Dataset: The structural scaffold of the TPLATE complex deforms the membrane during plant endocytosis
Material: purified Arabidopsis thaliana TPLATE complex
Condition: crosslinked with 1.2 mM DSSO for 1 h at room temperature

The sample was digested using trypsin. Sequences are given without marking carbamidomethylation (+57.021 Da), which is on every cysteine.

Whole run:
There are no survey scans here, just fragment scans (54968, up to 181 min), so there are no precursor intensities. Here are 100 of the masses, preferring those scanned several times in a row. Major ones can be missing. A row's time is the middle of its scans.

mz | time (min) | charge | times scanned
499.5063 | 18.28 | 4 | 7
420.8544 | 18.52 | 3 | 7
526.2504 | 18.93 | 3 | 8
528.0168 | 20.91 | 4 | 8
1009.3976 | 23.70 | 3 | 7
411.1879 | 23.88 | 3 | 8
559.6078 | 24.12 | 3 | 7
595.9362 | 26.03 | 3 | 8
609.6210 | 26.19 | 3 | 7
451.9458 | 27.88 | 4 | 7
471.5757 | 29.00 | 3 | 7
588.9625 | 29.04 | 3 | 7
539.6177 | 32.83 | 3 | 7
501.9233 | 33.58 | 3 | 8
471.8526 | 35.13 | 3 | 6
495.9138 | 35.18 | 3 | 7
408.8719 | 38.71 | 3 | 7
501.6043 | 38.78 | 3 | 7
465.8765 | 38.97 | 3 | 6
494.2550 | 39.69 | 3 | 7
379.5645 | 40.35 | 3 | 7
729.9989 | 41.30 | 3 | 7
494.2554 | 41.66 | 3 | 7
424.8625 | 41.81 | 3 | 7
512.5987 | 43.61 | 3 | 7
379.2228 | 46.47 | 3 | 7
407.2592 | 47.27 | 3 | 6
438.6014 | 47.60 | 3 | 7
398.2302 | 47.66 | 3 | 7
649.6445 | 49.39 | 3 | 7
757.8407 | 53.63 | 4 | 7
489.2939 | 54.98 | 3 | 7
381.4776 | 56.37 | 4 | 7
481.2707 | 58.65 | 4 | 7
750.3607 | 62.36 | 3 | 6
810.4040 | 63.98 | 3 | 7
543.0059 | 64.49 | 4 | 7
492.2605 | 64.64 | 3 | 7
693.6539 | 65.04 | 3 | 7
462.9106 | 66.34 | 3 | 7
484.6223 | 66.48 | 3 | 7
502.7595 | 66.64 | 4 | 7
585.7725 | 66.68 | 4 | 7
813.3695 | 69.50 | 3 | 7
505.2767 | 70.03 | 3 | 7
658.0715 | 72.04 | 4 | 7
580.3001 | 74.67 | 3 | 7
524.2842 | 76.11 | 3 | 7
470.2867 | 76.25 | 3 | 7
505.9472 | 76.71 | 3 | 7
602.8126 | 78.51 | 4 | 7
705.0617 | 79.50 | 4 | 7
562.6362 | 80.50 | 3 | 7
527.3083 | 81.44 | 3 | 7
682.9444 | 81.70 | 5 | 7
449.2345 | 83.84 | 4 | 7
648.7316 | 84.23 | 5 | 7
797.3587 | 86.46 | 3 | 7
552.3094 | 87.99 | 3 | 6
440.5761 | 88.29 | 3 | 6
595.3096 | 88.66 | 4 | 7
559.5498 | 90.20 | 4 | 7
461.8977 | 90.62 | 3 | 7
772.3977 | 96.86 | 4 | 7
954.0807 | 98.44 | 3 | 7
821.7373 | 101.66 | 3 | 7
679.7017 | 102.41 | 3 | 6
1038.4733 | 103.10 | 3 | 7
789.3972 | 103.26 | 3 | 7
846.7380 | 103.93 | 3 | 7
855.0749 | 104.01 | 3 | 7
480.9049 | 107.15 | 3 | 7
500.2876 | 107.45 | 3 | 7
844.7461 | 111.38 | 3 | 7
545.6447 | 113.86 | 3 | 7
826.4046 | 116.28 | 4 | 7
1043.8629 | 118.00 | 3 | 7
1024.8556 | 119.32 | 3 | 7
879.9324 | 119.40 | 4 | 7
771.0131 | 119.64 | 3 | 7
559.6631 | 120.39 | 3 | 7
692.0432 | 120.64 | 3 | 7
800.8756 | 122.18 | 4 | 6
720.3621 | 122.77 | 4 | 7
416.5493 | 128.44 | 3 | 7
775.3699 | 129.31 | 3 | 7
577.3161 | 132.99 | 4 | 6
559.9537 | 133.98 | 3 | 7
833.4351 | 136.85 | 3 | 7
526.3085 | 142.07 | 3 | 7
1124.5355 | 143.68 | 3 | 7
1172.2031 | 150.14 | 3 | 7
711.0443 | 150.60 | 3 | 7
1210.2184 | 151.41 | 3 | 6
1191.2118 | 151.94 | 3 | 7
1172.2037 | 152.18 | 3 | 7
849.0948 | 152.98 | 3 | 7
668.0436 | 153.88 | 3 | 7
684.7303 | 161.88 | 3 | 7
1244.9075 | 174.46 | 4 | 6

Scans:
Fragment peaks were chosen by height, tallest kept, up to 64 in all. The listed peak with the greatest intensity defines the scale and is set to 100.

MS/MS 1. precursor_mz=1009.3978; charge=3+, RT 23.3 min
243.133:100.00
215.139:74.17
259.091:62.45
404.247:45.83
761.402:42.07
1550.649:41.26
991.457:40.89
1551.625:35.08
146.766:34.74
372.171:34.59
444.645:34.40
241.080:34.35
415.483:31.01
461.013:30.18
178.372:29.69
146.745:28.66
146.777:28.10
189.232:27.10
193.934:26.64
Peptide candidates:
- IEEESENEEEEEGEEEDDDEEVKEK [very likely]
Source protein: Protein TPLATE (TPLATE, F4J8D3)
Matched peaks: 404.247 -> y3+, 761.402 -> y6+, 991.457 -> y8+, 1550.649 -> y13+, 243.133 -> b2+, 372.171 -> b3+, 215.139 -> a2+, 241.080 -> int EE-H2O, 259.091 -> int EE

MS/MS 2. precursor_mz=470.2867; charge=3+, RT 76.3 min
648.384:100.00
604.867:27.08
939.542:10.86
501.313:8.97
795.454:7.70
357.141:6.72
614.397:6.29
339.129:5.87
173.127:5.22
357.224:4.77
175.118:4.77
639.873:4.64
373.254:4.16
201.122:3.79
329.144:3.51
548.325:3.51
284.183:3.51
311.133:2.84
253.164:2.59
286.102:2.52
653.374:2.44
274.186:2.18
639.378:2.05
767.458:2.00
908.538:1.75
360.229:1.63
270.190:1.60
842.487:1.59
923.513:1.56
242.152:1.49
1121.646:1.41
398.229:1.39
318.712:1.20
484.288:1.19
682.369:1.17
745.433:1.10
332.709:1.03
Peptide candidates:
- ISLRPPMLQVVR [near certain]
Source protein: Transducin/WD40 repeat-like superfamily protein (TWD40-2, F4KIH8)
Matched peaks: 175.118 -> y1+, 274.186 -> y2+, 373.254 -> y3+, 501.313 -> y4+, 614.397 -> y5+, 745.433 -> y6+, 842.487 -> y7+, 939.542 -> y8+, 548.325 -> y9++, 604.867 -> y10++, 648.384 -> y11++, 201.122 -> b2+, 284.183 -> b5++, 332.709 -> b6++, 795.454 -> b7+, 398.229 -> b7++, 908.538 -> b8+, 484.288 -> y4-NH3+, 639.378 -> y11-H2O++, 639.873 -> y11-NH3++, 173.127 -> a2+, 767.458 -> a7+, 270.190 -> int LR, 357.224 -> int SLR

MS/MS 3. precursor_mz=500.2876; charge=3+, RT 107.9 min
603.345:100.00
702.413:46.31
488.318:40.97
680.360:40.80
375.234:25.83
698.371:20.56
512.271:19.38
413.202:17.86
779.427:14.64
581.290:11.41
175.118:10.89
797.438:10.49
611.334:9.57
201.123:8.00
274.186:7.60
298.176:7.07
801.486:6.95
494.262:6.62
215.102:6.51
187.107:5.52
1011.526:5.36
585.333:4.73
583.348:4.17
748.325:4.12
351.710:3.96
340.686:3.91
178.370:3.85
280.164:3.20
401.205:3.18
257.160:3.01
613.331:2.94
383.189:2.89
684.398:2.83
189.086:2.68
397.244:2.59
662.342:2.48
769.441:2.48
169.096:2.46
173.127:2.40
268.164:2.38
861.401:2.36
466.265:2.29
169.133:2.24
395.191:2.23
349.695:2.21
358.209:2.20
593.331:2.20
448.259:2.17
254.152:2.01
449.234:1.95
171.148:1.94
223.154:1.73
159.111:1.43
Peptide candidates:
- VPTVDVSVVDLTVR [near certain]
Source protein: Glyceraldehyde-3-phosphate dehydrogenase GAPC1, cytosolic (GAPC1, P25858) (or a close relative)
Matched peaks: 175.118 -> y1+, 274.186 -> y2+, 375.234 -> y3+, 488.318 -> y4+, 603.345 -> y5+, 702.413 -> y6+, 351.710 -> y6++, 801.486 -> y7+, 298.176 -> b3+, 397.244 -> b4+, 512.271 -> b5+, 611.334 -> b6+, 698.371 -> b7+, 797.438 -> b8+, 1011.526 -> b10+, 257.160 -> y2-NH3+, 358.209 -> y3-NH3+, 585.333 -> y5-H2O+, 684.398 -> y6-H2O+, 280.164 -> b3-H2O+, 494.262 -> b5-H2O+, 593.331 -> b6-H2O+, 680.360 -> b7-H2O+, 779.427 -> b8-H2O+, 169.133 -> a2+, 583.348 -> a6+, 769.441 -> a8+, 159.111 -> int VS-CO, 169.096 -> int VS-H2O, 173.127 -> int TV-CO, 187.107 -> int VS, 201.123 -> int TV, 215.102 -> int VD, 401.205 -> int VDVS, 413.202 -> int PTVD

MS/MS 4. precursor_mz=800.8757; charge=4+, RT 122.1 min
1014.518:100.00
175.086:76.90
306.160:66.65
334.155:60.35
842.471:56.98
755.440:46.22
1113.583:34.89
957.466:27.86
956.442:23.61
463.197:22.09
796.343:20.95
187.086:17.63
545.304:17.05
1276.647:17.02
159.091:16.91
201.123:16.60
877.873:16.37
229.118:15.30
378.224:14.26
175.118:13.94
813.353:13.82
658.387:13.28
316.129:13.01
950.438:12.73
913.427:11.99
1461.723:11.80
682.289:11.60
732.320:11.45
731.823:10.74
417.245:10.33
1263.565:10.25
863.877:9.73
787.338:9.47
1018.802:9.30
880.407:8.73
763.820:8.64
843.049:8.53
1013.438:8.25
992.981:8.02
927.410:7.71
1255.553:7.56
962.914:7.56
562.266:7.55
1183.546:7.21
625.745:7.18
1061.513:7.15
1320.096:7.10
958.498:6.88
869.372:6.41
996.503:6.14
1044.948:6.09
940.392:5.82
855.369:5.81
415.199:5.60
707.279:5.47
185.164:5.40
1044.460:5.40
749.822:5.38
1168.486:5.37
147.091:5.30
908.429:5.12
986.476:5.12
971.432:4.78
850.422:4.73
Peptide candidates:
- FWEVICDEHGIDHTGQYVGDSPLQLER [near certain]
Source protein: Tubulin beta-4 chain (TUBB4, P24636)
Matched peaks: 175.118 -> y1+, 417.245 -> y3+, 545.304 -> y4+, 658.387 -> y5+, 755.440 -> y6+, 378.224 -> y6++, 842.471 -> y7+, 1014.518 -> y9+, 1113.583 -> y10+, 1276.647 -> y11+, 1461.723 -> y13+, 850.422 -> y15++, 992.981 -> y18++, 1061.513 -> y19++, 1183.546 -> y21++, 1263.565 -> y22++, 1320.096 -> y23++, 880.407 -> y23+++, 913.427 -> y24+++, 956.442 -> y25+++, 334.155 -> b2+, 463.197 -> b3+, 562.266 -> b4+, 962.914 -> b16++, 1044.460 -> b17++, 996.503 -> y9-H2O+, 306.160 -> a2+, 201.123 -> int EV-CO, 229.118 -> int EV, 316.129 -> int WE, 415.199 -> int WEV, 159.091 -> imm W

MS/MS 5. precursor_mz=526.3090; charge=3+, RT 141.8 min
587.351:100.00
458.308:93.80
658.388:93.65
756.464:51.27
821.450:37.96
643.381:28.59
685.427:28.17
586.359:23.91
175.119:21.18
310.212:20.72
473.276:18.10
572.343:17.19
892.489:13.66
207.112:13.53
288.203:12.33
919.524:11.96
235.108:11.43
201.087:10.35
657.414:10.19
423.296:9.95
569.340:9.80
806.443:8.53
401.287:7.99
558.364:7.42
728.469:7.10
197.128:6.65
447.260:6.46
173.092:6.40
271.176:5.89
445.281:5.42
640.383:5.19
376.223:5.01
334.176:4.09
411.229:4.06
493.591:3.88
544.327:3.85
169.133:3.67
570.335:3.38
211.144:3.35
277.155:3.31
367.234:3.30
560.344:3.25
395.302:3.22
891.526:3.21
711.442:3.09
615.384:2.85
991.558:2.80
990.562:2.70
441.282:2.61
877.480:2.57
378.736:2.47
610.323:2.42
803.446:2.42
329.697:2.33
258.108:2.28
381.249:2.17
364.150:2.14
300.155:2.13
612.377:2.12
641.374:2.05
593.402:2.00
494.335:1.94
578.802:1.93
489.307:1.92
Peptide candidates:
- LPVLYVAYAEGLIR [near certain]
Source protein: Transducin/WD40 repeat-like superfamily protein (AN1_LOCUS15418, A0A654FHP1)
Matched peaks: 175.119 -> y1+, 288.203 -> y2+, 401.287 -> y3+, 458.308 -> y4+, 587.351 -> y5+, 658.388 -> y6+, 329.697 -> y6++, 821.450 -> y7+, 411.229 -> y7++, 892.489 -> y8+, 991.558 -> y9+, 211.144 -> b2+, 310.212 -> b3+, 423.296 -> b4+, 586.359 -> b5+, 685.427 -> b6+, 756.464 -> b7+, 919.524 -> b8+, 990.562 -> b9+, 271.176 -> y2-NH3+, 441.282 -> y4-NH3+, 569.340 -> y5-H2O+, 640.383 -> y6-H2O+, 803.446 -> y7-H2O+, 395.302 -> a4+, 558.364 -> a5+, 728.469 -> a7+, 169.133 -> int PV-CO, 173.092 -> int AE-CO, 197.128 -> int PV, 201.087 -> int AE, 207.112 -> int AY-CO, 235.108 -> int AY, 258.108 -> int AEG, 277.155 -> int LY, 300.155 -> int EGL, 334.176 -> int YVA, 364.150 -> int YAE, 376.223 -> int VLY, 447.260 -> int LYVA, 473.276 -> int PVLY, 572.343 -> int PVLYV, 643.381 -> int PVLYVA

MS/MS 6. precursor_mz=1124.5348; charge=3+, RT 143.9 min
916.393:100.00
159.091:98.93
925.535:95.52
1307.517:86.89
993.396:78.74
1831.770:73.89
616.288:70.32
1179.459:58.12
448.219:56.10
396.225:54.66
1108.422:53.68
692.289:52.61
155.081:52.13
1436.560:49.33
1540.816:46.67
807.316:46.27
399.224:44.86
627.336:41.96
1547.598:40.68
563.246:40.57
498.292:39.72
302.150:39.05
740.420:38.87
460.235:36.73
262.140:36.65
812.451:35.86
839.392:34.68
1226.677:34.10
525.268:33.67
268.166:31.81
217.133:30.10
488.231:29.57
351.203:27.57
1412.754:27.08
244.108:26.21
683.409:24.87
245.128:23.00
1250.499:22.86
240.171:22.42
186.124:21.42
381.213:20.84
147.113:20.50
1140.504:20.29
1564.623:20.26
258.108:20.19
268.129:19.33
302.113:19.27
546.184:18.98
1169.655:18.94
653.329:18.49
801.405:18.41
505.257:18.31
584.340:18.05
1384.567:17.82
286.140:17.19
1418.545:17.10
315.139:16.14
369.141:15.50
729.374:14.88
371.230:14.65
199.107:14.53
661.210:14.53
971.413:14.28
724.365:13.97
Peptide candidates:
- GKPTSLVELPFGWQPGIQEGAADWDEDWDK [near certain]
Source protein: Calcium-binding EF hand family protein (At1g21630, A0A178WKM1)
Matched peaks: 147.113 -> y1+, 262.140 -> y2+, 448.219 -> y3+, 563.246 -> y4+, 692.289 -> y5+, 807.316 -> y6+, 993.396 -> y7+, 1108.422 -> y8+, 1179.459 -> y9+, 1250.499 -> y10+, 1307.517 -> y11+, 1436.560 -> y12+, 1564.623 -> y13+, 1831.770 -> y16+, 916.393 -> y16++, 186.124 -> b2+, 584.340 -> b6+, 683.409 -> b7+, 812.451 -> b8+, 925.535 -> b9+, 1169.655 -> b11+, 1226.677 -> b12+, 1412.754 -> b13+, 1540.816 -> b14+, 1418.545 -> y12-H2O+, 1547.598 -> y13-NH3+, 971.413 -> y17-H2O++, 155.081 -> int PG, 199.107 -> int PT, 217.133 -> int PF-CO, 244.108 -> int GW, 245.128 -> int PF, 258.108 -> int QE, 268.129 -> int PTS-H2O, 268.166 -> int PGI, 286.140 -> int PTS, 302.113 -> int DW, 302.150 -> int PFG, 396.225 -> int QPGI, 399.224 -> int PTSL, 488.231 -> int PFGW, 498.292 -> int PTSLV, 525.268 -> int PGIQE, 546.184 -> int DWDE, 616.288 -> int PFGWQ, 627.336 -> int PTSLVE, 159.091 -> imm W

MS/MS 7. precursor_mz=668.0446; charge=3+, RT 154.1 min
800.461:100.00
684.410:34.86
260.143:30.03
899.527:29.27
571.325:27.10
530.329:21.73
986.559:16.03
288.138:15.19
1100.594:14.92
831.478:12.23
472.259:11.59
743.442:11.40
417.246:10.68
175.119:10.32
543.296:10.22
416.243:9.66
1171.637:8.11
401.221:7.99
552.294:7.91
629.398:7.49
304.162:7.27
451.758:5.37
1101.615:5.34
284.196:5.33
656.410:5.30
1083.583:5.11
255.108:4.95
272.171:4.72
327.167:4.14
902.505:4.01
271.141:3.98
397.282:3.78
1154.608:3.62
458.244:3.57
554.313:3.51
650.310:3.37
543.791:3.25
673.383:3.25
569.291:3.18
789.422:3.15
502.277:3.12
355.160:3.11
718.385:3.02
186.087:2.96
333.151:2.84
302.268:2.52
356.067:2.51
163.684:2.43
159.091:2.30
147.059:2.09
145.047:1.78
Peptide candidates:
- [+43.0058]-MILAVLFANSVGNVLIER [likely]
Source protein: Coatomer subunit zeta (AT9943_LOCUS1327, A0A7G2DVM6), if the peptide is right
Matched peaks: 175.119 -> y1+, 304.162 -> y2+, 417.246 -> y3+, 530.329 -> y4+, 629.398 -> y5+, 743.442 -> y6+, 800.461 -> y7+, 899.527 -> y8+, 986.559 -> y9+, 1100.594 -> y10+, 1171.637 -> y11+, 288.138 -> b2+, 401.221 -> b3+, 472.259 -> b4+, 571.325 -> b5+, 684.410 -> b6+, 831.478 -> b7+, 902.505 -> b8+, 1083.583 -> y10-NH3+, 1154.608 -> y11-NH3+, 147.059 -> a1+, 260.143 -> a2+, 186.087 -> int AN, 271.141 -> int VGN, 284.196 -> int LAV, 397.282 -> int ILAV

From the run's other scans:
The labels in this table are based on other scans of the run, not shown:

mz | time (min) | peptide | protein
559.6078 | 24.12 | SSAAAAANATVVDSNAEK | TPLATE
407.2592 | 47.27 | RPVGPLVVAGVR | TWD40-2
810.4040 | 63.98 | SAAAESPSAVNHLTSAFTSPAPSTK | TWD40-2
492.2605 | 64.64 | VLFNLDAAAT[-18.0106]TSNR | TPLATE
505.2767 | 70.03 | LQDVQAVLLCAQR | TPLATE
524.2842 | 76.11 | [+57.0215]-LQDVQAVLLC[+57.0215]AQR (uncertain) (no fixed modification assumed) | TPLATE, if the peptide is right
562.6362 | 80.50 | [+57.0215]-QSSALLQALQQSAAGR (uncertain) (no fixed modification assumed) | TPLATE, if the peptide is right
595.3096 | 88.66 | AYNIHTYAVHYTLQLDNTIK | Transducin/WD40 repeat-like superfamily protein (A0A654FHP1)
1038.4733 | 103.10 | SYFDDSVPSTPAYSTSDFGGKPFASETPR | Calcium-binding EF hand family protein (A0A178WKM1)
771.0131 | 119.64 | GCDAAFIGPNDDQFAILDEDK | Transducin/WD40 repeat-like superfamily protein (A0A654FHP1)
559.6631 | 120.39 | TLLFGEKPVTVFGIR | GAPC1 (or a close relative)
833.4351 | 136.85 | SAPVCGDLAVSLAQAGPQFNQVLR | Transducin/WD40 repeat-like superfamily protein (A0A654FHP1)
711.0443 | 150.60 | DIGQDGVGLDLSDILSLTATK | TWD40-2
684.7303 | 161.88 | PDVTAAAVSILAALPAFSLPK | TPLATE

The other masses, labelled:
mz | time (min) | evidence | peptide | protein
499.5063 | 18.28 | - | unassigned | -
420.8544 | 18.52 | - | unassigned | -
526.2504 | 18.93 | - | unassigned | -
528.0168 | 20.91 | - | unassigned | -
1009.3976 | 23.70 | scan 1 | IEEESENEEEEEGEEEDDDEEVKEK | TPLATE
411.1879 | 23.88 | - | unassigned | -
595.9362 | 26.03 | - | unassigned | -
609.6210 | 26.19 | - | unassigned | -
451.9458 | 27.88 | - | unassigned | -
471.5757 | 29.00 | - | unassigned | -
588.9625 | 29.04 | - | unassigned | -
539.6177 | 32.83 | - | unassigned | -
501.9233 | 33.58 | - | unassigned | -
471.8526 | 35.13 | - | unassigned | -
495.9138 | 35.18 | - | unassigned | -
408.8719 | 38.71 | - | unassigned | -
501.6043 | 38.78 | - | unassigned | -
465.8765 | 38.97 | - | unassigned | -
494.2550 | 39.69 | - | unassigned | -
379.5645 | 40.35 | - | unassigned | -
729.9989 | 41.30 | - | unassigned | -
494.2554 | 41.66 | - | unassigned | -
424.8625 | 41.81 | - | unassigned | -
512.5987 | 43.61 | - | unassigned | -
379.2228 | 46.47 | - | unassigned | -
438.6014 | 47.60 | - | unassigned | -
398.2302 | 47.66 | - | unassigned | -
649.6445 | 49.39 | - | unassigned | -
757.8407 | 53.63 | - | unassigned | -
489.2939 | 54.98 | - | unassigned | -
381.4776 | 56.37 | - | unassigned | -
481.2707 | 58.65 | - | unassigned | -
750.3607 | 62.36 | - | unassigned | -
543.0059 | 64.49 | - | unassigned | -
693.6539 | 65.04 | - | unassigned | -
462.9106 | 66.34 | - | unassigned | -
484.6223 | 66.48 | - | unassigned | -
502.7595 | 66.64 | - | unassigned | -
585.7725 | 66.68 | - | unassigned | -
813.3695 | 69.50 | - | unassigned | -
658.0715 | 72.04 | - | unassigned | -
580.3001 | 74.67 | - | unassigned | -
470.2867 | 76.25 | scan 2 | ISLRPPMLQVVR | TWD40-2
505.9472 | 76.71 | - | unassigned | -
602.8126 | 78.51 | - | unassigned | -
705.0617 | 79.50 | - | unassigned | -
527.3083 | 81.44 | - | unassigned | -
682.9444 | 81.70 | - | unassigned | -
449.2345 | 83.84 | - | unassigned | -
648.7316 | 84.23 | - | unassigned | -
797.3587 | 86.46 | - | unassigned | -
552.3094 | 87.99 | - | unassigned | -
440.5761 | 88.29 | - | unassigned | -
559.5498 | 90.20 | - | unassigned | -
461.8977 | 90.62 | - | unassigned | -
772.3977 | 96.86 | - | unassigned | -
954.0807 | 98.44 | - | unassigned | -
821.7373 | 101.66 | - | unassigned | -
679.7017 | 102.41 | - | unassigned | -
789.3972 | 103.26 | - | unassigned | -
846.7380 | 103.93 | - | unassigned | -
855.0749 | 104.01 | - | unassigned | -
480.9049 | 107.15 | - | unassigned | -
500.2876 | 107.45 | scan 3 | VPTVDVSVVDLTVR | GAPC1 (or a close relative)
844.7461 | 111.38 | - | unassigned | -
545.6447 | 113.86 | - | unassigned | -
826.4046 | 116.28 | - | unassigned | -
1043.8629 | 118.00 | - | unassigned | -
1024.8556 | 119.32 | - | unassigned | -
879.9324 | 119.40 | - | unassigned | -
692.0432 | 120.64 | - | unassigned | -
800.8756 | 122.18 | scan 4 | FWEVICDEHGIDHTGQYVGDSPLQLER | TUBB4
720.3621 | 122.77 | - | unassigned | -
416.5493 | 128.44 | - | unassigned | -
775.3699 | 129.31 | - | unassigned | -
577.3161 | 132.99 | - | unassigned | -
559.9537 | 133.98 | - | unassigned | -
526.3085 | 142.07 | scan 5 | LPVLYVAYAEGLIR | Transducin/WD40 repeat-like superfamily protein (A0A654FHP1)
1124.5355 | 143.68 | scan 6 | GKPTSLVELPFGWQPGIQEGAADWDEDWDK | Calcium-binding EF hand family protein (A0A178WKM1)
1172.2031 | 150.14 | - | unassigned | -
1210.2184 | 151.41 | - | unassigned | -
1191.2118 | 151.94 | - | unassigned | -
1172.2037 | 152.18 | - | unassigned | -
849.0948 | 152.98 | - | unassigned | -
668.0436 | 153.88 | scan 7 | [+43.0058]-MILAVLFANSVGNVLIER (uncertain) | Coatomer subunit zeta (A0A7G2DVM6), if the peptide is right
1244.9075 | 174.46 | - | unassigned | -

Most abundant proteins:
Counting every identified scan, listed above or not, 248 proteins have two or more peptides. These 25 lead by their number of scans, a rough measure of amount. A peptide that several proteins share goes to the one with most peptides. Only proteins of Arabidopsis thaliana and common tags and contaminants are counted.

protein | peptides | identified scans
Protein TPLATE (TPLATE, F4J8D3) | 104 | 1301
Transducin/WD40 repeat-like superfamily protein (TWD40-2, F4KIH8) | 82 | 1001
SH3 domain-containing protein (AXX17_At2g06100, A0A178VS05) | 44 | 466
Transducin/WD40 repeat-like superfamily protein (AN1_LOCUS15418, A0A654FHP1) | 68 | 411
Calcium-binding EF hand family protein (At1g21630, A0A178WKM1) | 31 | 155
Coatomer subunit zeta (AT9943_LOCUS1327, A0A7G2DVM6) | 6 | 149
Phosphatidylinositol 3-and 4-kinase family protein with FAT domain-containing protein (TRA1A, F4IPJ1) | 62 | 131
hypothetical protein (AXX17_At5g56720, A0A178UDG0) | 18 | 91
Heat shock 70 kDa protein 1 (HSP70-1, P22953) | 16 | 90
Acetyl-CoA carboxylase 2 (ACC2, F4I1L3) | 33 | 81
Tubulin alpha-2 chain (TUBA2, B9DGT7) | 15 | 78
Calcium-binding EF hand family protein (ATEH1, Q9LM78) | 15 | 78
Spliceosome-associated protein 130 A (SAP130A, P0DKL4) | 18 | 66
Biotin carboxylase, chloroplastic (CAC2, O04983) | 13 | 60
Trypsin (P00761, Sus scrofa), a common contaminant | 4 | 60
DEAD-box ATP-dependent RNA helicase 37 (RH37, Q84W89) | 11 | 53
Flocculation protein (DUF1296) (At3g07660, Q0WUY5) | 10 | 50
RAF-like serine/threonine-protein kinase 20 (RAF20, Q9SAJ2) | 14 | 48
Tubulin beta-4 chain (TUBB4, P24636) | 12 | 45
Glyceraldehyde-3-phosphate dehydrogenase GAPC1, cytosolic (GAPC1, P25858) | 9 | 44
Protein RRC1 (RRC1, Q9C5J3) | 13 | 39
Eukaryotic translation initiation factor 5A-2 (ELF5A-2, Q93VP3) | 6 | 29
Protein kinase domain-containing protein (At1g16270, A0A5S9UQU0) | 8 | 28
SUPPRESSOR-OF-WHITE-APRICOT/SURP RNA-binding domain containing protein 1 (SWAP1, O49570) | 11 | 26
DExH-box ATP-dependent RNA helicase DExH12 (BRR2A, Q9SYP1) | 12 | 25